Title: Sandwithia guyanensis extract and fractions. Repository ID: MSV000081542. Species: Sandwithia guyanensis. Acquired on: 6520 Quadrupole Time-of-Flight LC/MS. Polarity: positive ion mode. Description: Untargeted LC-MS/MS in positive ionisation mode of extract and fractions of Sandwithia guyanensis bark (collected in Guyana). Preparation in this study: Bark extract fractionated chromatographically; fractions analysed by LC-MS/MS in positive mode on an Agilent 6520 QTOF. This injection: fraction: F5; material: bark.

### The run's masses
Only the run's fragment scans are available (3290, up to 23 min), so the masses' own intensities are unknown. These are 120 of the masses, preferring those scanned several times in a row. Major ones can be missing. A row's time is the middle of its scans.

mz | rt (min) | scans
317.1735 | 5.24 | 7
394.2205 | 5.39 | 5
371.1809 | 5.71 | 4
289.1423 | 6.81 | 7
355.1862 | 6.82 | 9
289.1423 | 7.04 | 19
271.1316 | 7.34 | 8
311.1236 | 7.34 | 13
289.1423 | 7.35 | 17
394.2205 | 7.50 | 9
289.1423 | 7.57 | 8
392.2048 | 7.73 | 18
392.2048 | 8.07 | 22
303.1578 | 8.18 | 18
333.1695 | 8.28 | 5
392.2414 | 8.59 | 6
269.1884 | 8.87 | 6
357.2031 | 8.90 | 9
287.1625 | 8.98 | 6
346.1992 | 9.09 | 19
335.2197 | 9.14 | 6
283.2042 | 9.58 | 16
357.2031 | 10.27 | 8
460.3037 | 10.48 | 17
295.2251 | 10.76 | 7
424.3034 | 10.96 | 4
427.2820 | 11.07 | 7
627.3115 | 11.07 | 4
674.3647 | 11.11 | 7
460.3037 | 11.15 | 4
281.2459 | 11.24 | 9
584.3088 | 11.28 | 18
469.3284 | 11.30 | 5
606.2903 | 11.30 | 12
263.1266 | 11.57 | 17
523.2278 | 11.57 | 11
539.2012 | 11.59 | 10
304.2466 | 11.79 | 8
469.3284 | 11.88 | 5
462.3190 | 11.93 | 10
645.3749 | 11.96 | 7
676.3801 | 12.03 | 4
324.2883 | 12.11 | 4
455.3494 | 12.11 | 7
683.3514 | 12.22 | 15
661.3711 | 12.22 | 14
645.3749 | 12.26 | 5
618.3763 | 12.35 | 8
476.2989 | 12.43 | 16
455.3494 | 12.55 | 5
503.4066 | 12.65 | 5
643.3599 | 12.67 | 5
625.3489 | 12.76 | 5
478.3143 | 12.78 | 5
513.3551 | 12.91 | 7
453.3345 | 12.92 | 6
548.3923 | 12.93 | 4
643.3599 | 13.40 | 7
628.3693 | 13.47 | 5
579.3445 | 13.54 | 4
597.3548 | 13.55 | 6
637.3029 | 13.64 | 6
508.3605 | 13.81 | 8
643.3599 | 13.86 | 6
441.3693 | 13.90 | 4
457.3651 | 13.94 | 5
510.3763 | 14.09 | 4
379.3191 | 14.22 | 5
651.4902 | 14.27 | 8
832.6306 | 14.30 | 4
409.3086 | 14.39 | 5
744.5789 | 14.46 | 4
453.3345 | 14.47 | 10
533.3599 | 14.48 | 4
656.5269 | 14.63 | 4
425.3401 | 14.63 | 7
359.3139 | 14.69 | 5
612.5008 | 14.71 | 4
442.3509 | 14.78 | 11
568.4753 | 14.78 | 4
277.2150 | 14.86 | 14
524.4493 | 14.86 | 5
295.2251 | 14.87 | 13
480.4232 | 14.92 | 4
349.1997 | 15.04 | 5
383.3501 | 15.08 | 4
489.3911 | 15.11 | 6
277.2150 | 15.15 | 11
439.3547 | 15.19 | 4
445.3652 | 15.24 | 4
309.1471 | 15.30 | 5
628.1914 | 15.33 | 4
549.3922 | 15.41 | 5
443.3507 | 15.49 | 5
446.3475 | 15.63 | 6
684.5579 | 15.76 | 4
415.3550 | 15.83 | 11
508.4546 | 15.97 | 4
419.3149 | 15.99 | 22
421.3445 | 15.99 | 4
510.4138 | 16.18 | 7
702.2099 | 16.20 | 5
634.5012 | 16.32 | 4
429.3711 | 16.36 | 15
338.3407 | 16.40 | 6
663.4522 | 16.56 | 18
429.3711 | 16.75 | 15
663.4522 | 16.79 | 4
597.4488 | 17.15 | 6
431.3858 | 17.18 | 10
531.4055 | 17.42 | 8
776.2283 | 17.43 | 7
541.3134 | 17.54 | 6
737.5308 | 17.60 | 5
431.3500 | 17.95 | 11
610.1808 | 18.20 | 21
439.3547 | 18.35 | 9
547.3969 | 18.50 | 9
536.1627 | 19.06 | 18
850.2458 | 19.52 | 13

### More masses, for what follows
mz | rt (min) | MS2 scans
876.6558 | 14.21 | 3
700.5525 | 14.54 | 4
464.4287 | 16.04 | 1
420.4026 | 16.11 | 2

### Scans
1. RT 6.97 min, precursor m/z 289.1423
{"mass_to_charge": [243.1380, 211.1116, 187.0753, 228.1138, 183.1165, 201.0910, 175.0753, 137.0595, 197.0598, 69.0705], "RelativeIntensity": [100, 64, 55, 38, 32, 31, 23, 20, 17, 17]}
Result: Likely formula C17H20O4 ([M+H]+, ion C17H21O4+).
Peak assignments: 69.0705 C5H9+; 137.0595 C8H9O2+ (loss of C9H12O2); 175.0753 C11H11O2+ (loss of C6H10O2); 183.1165 C14H15+ (loss of C3H6O4); 187.0753 C12H11O2+ (loss of C5H10O2); 201.0910 C13H13O2+ (loss of C4H8O2); 211.1116 C15H15O+ (loss of C2H6O3); 228.1138 C15H16O2+•; 243.1380 C16H19O2+ (loss of CH2O2)

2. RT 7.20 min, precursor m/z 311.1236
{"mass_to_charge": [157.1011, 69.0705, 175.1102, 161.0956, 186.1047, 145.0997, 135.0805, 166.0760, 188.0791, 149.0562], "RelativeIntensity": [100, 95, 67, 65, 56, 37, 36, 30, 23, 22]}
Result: Likely formula C17H20O4 ([M+Na]+, ion C17H20NaO4+). Another ion of the same compound would help confirm this.
Peak assignments: 69.0705 C5H9+; 135.0805 C9H11O+ (loss of C8H9NaO3); 157.1011 C12H13+ (loss of C5H7NaO4); 161.0956 C11H13O+ (loss of C6H7NaO3); 175.1102 C10H16NaO+ (loss of C7H4O3); 186.1047 C13H14O+•

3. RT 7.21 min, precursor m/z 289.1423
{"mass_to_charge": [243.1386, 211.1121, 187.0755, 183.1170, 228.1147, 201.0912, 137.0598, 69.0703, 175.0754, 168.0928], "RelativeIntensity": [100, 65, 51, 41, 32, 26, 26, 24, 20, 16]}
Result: Elutes with scan 2, and together they fit one molecule, C17H20O4, as [M+Na]+ there and [M+H]+ here. That would make the ion C17H21O4+.
Peak assignments: 69.0703 C5H9+; 137.0598 C8H9O2+ (loss of C9H12O2); 168.0928 C13H12+•; 175.0754 C11H11O2+ (loss of C6H10O2); 183.1170 C14H15+ (loss of C3H6O4); 187.0755 C12H11O2+ (loss of C5H10O2); 201.0912 C13H13O2+ (loss of C4H8O2); 211.1121 C15H15O+ (loss of C2H6O3); 228.1147 C15H16O2+•; 243.1386 C16H19O2+ (loss of CH2O2)

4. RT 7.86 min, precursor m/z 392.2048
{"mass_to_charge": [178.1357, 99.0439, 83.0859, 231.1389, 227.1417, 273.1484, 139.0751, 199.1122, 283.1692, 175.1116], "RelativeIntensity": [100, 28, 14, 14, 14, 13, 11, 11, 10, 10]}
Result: Likely formula C21H26O6 ([M+NH4]+, ion C21H30NO6+).
Peak assignments: 83.0859 C6H11+; 99.0439 C5H7O2+; 139.0751 C8H11O2+; 175.1116 C12H15O+; 178.1357 C12H18O+•; 199.1122 C14H15O+ (loss of C7H15NO5); 231.1389 C15H19O2+ (loss of C6H11NO4); 273.1484 C17H21O3+ (loss of C4H9NO3); 283.1692 C19H23O2+ (loss of C2H7NO4)

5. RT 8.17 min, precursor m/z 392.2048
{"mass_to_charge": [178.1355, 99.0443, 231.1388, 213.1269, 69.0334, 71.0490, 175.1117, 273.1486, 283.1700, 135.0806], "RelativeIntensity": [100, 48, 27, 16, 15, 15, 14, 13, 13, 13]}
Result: Likely formula C21H26O6 ([M+NH4]+, ion C21H30NO6+).
Peak assignments: 69.0334 C4H5O+; 71.0490 C4H7O+; 99.0443 C5H7O2+; 135.0806 C9H11O+; 175.1117 C12H15O+; 178.1355 C12H18O+•; 213.1269 C15H17O+ (loss of C6H13NO5); 231.1388 C15H19O2+ (loss of C6H11NO4); 273.1486 C17H21O3+ (loss of C4H9NO3); 283.1700 C19H23O2+ (loss of C2H7NO4)

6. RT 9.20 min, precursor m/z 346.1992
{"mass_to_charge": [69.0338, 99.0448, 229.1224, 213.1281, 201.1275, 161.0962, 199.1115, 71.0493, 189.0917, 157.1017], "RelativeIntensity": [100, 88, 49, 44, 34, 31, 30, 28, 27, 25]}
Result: Likely formula C20H24O4 ([M+NH4]+, ion C20H28NO4+).
Peak assignments: 69.0338 C4H5O+; 71.0493 C4H7O+; 99.0448 C5H7O2+; 157.1017 C12H13+ (loss of C8H15NO4); 161.0962 C11H13O+ (loss of C9H15NO3); 189.0917 C12H13O2+ (loss of C8H15NO2); 199.1115 C14H15O+ (loss of C6H13NO3); 201.1275 C14H17O+ (loss of C6H11NO3); 213.1281 C15H17O+ (loss of C5H11NO3); 229.1224 C15H17O2+ (loss of C5H11NO2)

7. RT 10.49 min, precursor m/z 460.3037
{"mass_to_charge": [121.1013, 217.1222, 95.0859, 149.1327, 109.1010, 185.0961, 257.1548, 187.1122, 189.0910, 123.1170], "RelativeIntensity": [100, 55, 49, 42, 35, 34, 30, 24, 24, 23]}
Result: Likely formula C27H38O5 ([M+NH4]+, ion C27H42NO5+).
Peak assignments: 95.0859 C7H11+; 109.1010 C8H13+; 123.1170 C9H15+; 149.1327 C11H17+; 185.0961 C13H13O+; 187.1122 C13H15O+; 189.0910 C12H13O2+; 217.1222 C14H17O2+; 257.1548 C17H21O2+

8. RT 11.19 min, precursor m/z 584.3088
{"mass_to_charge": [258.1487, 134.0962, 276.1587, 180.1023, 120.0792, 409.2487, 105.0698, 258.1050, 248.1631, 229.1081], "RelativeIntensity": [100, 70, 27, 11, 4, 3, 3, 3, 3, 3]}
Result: Likely formula C35H41N3O5 ([M+H]+, ion C35H42N3O5+). Likely class: Peptidomimetics.
Chance of each structure for C35H41N3O5 [M+H]+: CC(C)CC1OC(=O)C(Cc2ccccc2)N(C)C(=O)C(Cc2ccccc2)NC(=O)C(Cc2ccccc2)N(C)C1=O (in silico), p=14%; something else, p=86%
Peak assignments: 134.0962 C9H12N+; 180.1023 C10H14NO2+; 258.1487 C16H20NO2+; 276.1587 C16H22NO3+

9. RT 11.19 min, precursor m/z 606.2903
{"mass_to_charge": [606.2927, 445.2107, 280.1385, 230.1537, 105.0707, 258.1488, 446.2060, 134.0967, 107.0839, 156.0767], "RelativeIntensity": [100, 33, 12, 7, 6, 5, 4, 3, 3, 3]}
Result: Elutes with scan 8, and the two masses fit one molecule, C35H41N3O5, as [M+H]+ there and [M+Na]+ here. So this ion is probably C35H41N3NaO5+.
Peak assignments: 105.0707 C8H9+; 134.0967 C9H12N+; 156.0767 C6H10N3O2+; 230.1537 C15H20NO+; 258.1488 C16H20NO2+; 606.2927 C35H41N3NaO5+ precursor

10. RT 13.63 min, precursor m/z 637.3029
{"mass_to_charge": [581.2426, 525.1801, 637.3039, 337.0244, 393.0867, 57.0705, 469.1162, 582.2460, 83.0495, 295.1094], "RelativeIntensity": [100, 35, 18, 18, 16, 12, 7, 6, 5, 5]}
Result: Tentatively CC(C)(C)c1ccc(OP2(=O)OCC3(CO2)COP(=O)(Oc2ccc(C(C)(C)C)cc2C(C)(C)C)OC3)c(C(C)(C)C)c1 (C33H50O8P2, [M+H]+). Likely class: Organic phosphoric acids and derivatives.
Chance of each structure for C33H50O8P2 [M+H]+: CC(C)(C)c1ccc(OP2(=O)OCC3(CO2)COP(=O)(Oc2ccc(C(C)(C)C)cc2C(C)(C)C)OC3)c(C(C)(C)C)c1, p=65%; something else, p=35%
Peak assignments: 57.0705 C4H9+; 83.0495 C5H7O+; 295.1094 C15H20O4P+; 337.0244 C11H15O8P2+; 393.0867 C15H23O8P2+; 469.1162 C21H27O8P2+ (loss of C12H24); 525.1801 C25H35O8P2+ (loss of C8H16); 581.2426 C29H43O8P2+ (loss of C4H8); 637.3039 C33H51O8P2+ precursor

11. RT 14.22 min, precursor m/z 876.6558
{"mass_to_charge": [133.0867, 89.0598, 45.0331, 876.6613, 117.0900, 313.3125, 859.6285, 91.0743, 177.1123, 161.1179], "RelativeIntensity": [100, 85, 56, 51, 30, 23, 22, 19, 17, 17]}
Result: Tentatively CCCCCCCCCCCCCCCCOCCOCCOCCOCCOCCOCCOCCOCCOCCOCCOCCOCCOCCOCCO or a related isomer (C44H90O15, [M+NH4]+).
Chance of each structure for C44H90O15 [M+NH4]+: CCCCCCCCCCCCCCCCOCCOCCOCCOCCOCCOCCOCCOCCOCCOCCOCCOCCOCCOCCO, p=27%; something else, p=73%
Peak assignments: 45.0331 C2H5O+; 89.0598 C4H9O2+; 133.0867 C6H13O3+; 161.1179 C8H17O3+; 177.1123 C8H17O4+; 876.6613 C44H94NO15+ precursor

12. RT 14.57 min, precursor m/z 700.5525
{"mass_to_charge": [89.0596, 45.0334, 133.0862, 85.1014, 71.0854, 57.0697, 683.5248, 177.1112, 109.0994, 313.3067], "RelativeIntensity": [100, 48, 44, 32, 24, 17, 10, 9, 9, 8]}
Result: Tentatively CCCCCCCCCCCCCCCCOCCOCCOCCOCCOCCOCCOCCOCCOCCOCCO or a related isomer (C36H74O11, [M+NH4]+). Likely class: Organooxygen compounds.
Peak assignments: 45.0334 C2H5O+; 57.0697 C4H9+; 71.0854 C5H11+; 85.1014 C6H13+; 89.0596 C4H9O2+; 133.0862 C6H13O3+; 177.1112 C8H17O4+

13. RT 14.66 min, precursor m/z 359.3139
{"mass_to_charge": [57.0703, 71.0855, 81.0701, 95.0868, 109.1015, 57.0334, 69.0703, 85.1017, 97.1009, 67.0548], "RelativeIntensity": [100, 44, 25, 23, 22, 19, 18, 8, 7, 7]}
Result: MG 18:0, C21H42O4, [M+H]+ (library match).
Peak assignments: 57.0334 C3H5O+; 57.0703 C4H9+; 67.0548 C5H7+; 69.0703 C5H9+; 71.0855 C5H11+; 81.0701 C6H9+; 85.1017 C6H13+; 97.1009 C7H13+; 109.1015 C8H13+

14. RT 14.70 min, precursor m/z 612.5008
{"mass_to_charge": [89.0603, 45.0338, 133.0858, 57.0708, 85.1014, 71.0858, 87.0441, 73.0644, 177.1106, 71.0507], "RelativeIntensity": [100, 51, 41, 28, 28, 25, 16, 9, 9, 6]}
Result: Tentatively CCCCCCCCCCCCCCCCOCCOCCOCCOCCOCCOCCOCCOCCO or a related isomer (C32H66O9, [M+NH4]+). Likely class: Organooxygen compounds.
Peak assignments: 45.0338 C2H5O+; 57.0708 C4H9+; 71.0858 C5H11+; 73.0644 C4H9O+; 85.1014 C6H13+; 87.0441 C4H7O2+

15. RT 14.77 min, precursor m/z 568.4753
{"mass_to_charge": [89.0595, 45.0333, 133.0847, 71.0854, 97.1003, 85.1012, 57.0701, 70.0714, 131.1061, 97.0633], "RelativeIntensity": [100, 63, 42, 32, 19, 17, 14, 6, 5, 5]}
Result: Tentatively CCCCCCCCCCCCCCCCOCCOCCOCCOCCOCCOCCOCCO or a related isomer (C30H62O8, [M+NH4]+). Likely class: Organooxygen compounds.
Peak assignments: 45.0333 C2H5O+; 57.0701 C4H9+; 71.0854 C5H11+; 85.1012 C6H13+; 97.1003 C7H13+; 131.1061 C7H15O2+

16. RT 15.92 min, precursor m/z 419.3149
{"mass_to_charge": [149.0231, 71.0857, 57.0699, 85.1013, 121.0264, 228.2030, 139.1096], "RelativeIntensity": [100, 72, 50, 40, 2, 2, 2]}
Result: Diisononyl phthalate, C26H42O4, [M+H]+, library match (level 2). SMILES C(CCCCC(C)C)COC(=O)c1ccccc1C(=O)OCCCCCCC(C)C The spectrum does not separate it from Maxacalcitol (C=C1C(=CC=C2CCCC3(C)C2CCC3C(C)OCCC(C)(C)O)CC(O)CC1O). Belongs to Benzene and substituted derivatives.
Peak assignments: 57.0699 C4H9+; 71.0857 C5H11+; 85.1013 C6H13+; 149.0231 C8H5O3+

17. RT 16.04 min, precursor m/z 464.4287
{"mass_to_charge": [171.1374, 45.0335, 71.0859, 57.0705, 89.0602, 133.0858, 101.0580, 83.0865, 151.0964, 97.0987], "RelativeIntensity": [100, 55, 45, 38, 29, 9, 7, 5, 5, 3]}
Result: Tentatively 2-[2-[2-(2-octadecoxyethoxy)ethoxy]ethoxy]ethanol, CCCCCCCCCCCCCCCCCCOCCOCCOCCOCCO or a related isomer (C26H54O5, [M+NH4]+).
Peak assignments: 45.0335 C2H5O+; 57.0705 C4H9+; 71.0859 C5H11+; 83.0865 C6H11+; 151.0964 C6H15O4+; 171.1374 C10H19O2+

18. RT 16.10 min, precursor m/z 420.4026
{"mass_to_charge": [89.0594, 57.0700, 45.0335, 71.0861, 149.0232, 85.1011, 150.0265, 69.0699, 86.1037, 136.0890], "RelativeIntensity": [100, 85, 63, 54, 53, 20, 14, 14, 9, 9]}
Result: Tentatively 2-[2-(2-octadecoxyethoxy)ethoxy]ethanol, CCCCCCCCCCCCCCCCCCOCCOCCOCCO or a related isomer (C24H50O4, [M+NH4]+).
Peak assignments: 45.0335 C2H5O+; 57.0700 C4H9+; 69.0699 C5H9+; 71.0861 C5H11+; 85.1011 C6H13+

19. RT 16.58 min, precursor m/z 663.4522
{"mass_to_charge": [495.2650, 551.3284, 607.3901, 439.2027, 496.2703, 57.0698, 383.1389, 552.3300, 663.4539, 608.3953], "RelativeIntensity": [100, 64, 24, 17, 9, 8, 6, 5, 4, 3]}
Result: Neutral formula C42H63O4P ([M+H]+); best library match Tris(2,4-di-tert-butylphenyl)phosphate, SMILES P(=O)(Oc1ccc(C(C)(C)C)cc1C(C)(C)C)(Oc1ccc(C(C)(C)C)cc1C(C)(C)C)Oc1ccc(C(C)(C)C)cc1C(C)(C)C. Compound class: Organic acids and derivatives / Organic phosphoric acids and derivatives.
Peak assignments: 439.2027 C26H32O4P+; 495.2650 C30H40O4P+ (loss of C12H24); 551.3284 C34H48O4P+ (loss of C8H16); 607.3901 C38H56O4P+ (loss of C4H8); 663.4539 C42H64O4P+ precursor

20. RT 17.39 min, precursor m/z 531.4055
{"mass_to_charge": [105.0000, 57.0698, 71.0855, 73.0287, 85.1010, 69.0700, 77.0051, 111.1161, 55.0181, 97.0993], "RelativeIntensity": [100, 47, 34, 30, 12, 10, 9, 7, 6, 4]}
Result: [M+H]+ of C30H58O5S; probably CCCCCCCCCCCCOC(=O)CCSCCC(=O)OCCCCCCC(O)CCCCC or a near isomer. Likely class: Carboxylic acids and derivatives.
Peak assignments: 55.0181 C3H3O+; 57.0698 C4H9+; 69.0700 C5H9+; 71.0855 C5H11+; 73.0287 C3H5O2+; 77.0051 C2H5OS+; 85.1010 C6H13+; 105.0000 C3H5O2S+; 111.1161 C8H15+

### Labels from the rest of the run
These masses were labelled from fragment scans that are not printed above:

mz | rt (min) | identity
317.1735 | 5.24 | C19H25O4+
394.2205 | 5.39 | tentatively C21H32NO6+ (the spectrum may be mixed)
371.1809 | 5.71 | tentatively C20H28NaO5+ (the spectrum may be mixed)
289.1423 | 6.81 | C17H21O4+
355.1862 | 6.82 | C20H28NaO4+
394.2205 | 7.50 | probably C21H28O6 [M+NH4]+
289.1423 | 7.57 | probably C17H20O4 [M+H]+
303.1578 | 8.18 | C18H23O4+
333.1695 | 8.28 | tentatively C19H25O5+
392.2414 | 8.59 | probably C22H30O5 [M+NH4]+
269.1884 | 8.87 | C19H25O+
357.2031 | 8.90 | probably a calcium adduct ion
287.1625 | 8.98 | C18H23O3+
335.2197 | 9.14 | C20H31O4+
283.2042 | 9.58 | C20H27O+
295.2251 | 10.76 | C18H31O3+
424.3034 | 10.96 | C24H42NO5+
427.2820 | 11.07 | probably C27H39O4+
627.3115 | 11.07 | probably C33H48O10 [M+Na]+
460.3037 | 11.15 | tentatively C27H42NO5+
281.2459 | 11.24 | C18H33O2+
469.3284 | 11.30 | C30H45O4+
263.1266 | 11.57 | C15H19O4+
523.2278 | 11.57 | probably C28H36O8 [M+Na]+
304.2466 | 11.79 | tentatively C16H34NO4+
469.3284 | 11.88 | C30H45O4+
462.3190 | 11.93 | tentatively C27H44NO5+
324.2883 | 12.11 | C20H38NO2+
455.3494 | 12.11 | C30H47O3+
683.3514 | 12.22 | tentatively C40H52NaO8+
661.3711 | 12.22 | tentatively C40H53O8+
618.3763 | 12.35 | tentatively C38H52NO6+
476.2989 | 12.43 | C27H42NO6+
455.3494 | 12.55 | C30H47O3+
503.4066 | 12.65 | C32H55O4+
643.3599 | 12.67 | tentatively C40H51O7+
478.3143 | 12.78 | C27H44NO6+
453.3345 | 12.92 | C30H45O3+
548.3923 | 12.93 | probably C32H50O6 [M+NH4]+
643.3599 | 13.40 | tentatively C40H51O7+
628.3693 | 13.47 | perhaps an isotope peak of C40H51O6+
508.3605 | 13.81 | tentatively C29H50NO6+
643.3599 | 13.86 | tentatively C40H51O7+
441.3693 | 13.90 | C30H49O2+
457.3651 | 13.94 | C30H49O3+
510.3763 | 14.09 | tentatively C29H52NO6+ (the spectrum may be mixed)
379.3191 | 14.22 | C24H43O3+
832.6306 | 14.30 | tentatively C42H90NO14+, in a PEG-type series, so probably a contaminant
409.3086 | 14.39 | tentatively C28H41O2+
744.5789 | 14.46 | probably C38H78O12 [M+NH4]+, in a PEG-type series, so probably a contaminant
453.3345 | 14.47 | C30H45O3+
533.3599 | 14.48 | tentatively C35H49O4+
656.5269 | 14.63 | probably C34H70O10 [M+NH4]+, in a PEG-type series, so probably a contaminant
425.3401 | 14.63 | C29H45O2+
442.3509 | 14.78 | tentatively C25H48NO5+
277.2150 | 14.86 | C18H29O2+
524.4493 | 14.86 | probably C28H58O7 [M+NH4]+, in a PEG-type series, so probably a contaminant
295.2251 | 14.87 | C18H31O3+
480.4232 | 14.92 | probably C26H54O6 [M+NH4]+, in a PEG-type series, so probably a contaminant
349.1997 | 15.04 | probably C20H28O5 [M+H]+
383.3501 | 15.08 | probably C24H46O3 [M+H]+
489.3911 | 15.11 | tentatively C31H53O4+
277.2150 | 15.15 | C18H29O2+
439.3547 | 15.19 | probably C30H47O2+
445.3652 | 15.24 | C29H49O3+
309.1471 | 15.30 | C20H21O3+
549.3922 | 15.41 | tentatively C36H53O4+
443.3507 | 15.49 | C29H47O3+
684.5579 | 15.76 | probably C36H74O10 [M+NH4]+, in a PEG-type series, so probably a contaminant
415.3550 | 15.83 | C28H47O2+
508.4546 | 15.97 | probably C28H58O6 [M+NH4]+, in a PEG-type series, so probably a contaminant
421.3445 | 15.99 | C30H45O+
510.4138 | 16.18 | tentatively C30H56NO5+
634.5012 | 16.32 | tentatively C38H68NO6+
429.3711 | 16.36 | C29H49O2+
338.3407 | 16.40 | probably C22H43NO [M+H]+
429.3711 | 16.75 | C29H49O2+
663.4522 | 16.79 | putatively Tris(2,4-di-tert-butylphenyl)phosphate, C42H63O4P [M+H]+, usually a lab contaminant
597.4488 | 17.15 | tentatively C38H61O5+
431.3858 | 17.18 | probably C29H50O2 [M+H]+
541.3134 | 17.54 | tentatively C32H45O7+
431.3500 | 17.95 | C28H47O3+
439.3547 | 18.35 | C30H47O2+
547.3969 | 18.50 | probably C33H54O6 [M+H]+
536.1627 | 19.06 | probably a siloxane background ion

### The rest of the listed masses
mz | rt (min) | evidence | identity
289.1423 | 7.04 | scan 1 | probably C17H20O4 [M+H]+
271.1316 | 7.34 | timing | probably [M+H-H2O]+ of the molecule that gives 289.1423 (C17H20O4)
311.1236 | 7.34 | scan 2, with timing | probably [M+Na]+ of the molecule that gives 289.1423 (C17H20O4)
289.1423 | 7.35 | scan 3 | probably C17H20O4 [M+H]+
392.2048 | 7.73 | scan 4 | probably C21H26O6 [M+NH4]+
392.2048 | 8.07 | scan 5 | probably C21H26O6 [M+NH4]+
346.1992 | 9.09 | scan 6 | probably C20H24O4 [M+NH4]+
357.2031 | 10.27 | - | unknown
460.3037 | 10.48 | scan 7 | probably C27H38O5 [M+NH4]+
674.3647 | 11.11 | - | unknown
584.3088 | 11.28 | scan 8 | probably C35H41N3O5 [M+H]+
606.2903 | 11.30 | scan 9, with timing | probably [M+Na]+ of the molecule that gives 584.3088 (C35H41N3O5)
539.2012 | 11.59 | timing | probably [M+K]+ of the molecule that gives 523.2278 (C28H36O8)
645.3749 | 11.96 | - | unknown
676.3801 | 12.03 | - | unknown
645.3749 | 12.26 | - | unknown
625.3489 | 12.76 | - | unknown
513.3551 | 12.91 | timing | probably [M+H-H2O]+ of the molecule that gives 548.3923 (C32H50O6)
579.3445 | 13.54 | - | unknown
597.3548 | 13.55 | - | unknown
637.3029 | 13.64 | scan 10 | tentatively CC(C)(C)c1ccc(OP2(=O)OCC3(CO2)COP(=O)(Oc2ccc(C(C)(C)C)cc2C(C)(C)C)OC3)c(C(C)(C)C)c1, C33H50O8P2 [M+H]+, usually a lab contaminant
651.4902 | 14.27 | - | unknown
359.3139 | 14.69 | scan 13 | putatively MG 18:0, C21H42O4 [M+H]+
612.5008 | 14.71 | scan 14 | tentatively CCCCCCCCCCCCCCCCOCCOCCOCCOCCOCCOCCOCCOCCO or an isomer, C32H66O9 [M+NH4]+, usually a lab contaminant
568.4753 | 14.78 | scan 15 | tentatively CCCCCCCCCCCCCCCCOCCOCCOCCOCCOCCOCCOCCO or an isomer, C30H62O8 [M+NH4]+, usually a lab contaminant
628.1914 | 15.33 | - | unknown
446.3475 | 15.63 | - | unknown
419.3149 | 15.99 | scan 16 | putatively Diisononyl phthalate or an isomer, C26H42O4 [M+H]+, usually a lab contaminant
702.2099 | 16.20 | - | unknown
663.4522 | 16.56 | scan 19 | putatively Tris(2,4-di-tert-butylphenyl)phosphate, C42H63O4P [M+H]+, usually a lab contaminant
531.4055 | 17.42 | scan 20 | likely CCCCCCCCCCCCOC(=O)CCSCCC(=O)OCCCCCCC(O)CCCCC or an isomer, C30H58O5S [M+H]+, usually a lab contaminant
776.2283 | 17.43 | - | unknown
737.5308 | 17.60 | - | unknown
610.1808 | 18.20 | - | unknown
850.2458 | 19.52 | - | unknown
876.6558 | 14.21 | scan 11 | tentatively CCCCCCCCCCCCCCCCOCCOCCOCCOCCOCCOCCOCCOCCOCCOCCOCCOCCOCCOCCO or an isomer, C44H90O15 [M+NH4]+, usually a lab contaminant
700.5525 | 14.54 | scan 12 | tentatively CCCCCCCCCCCCCCCCOCCOCCOCCOCCOCCOCCOCCOCCOCCOCCO or an isomer, C36H74O11 [M+NH4]+, usually a lab contaminant
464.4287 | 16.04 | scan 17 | tentatively 2-[2-[2-(2-octadecoxyethoxy)ethoxy]ethoxy]ethanol or an isomer, C26H54O5 [M+NH4]+, usually a lab contaminant
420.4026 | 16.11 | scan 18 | tentatively 2-[2-(2-octadecoxyethoxy)ethoxy]ethanol or an isomer, C24H50O4 [M+NH4]+, usually a lab contaminant

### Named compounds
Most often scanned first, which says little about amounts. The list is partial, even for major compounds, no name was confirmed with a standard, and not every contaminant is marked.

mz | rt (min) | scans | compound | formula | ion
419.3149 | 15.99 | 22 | putatively Diisononyl phthalate or an isomer, usually a lab contaminant | C26H42O4 | [M+H]+
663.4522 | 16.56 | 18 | putatively Tris(2,4-di-tert-butylphenyl)phosphate, usually a lab contaminant | C42H63O4P | [M+H]+
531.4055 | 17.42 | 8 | likely CCCCCCCCCCCCOC(=O)CCSCCC(=O)OCCCCCCC(O)CCCCC or an isomer, usually a lab contaminant | C30H58O5S | [M+H]+
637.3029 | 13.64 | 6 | tentatively CC(C)(C)c1ccc(OP2(=O)OCC3(CO2)COP(=O)(Oc2ccc(C(C)(C)C)cc2C(C)(C)C)OC3)c(C(C)(C)C)c1, usually a lab contaminant | C33H50O8P2 | [M+H]+
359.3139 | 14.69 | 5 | putatively MG 18:0 | C21H42O4 | [M+H]+
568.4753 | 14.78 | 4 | tentatively CCCCCCCCCCCCCCCCOCCOCCOCCOCCOCCOCCOCCO or an isomer, usually a lab contaminant | C30H62O8 | [M+NH4]+
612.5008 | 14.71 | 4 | tentatively CCCCCCCCCCCCCCCCOCCOCCOCCOCCOCCOCCOCCOCCO or an isomer, usually a lab contaminant | C32H66O9 | [M+NH4]+
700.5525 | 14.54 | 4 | tentatively CCCCCCCCCCCCCCCCOCCOCCOCCOCCOCCOCCOCCOCCOCCOCCO or an isomer, usually a lab contaminant | C36H74O11 | [M+NH4]+
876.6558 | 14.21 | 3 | tentatively CCCCCCCCCCCCCCCCOCCOCCOCCOCCOCCOCCOCCOCCOCCOCCOCCOCCOCCOCCO or an isomer, usually a lab contaminant | C44H90O15 | [M+NH4]+
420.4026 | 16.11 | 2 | tentatively 2-[2-(2-octadecoxyethoxy)ethoxy]ethanol or an isomer, usually a lab contaminant | C24H50O4 | [M+NH4]+
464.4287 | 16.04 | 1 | tentatively 2-[2-[2-(2-octadecoxyethoxy)ethoxy]ethoxy]ethanol or an isomer, usually a lab contaminant | C26H54O5 | [M+NH4]+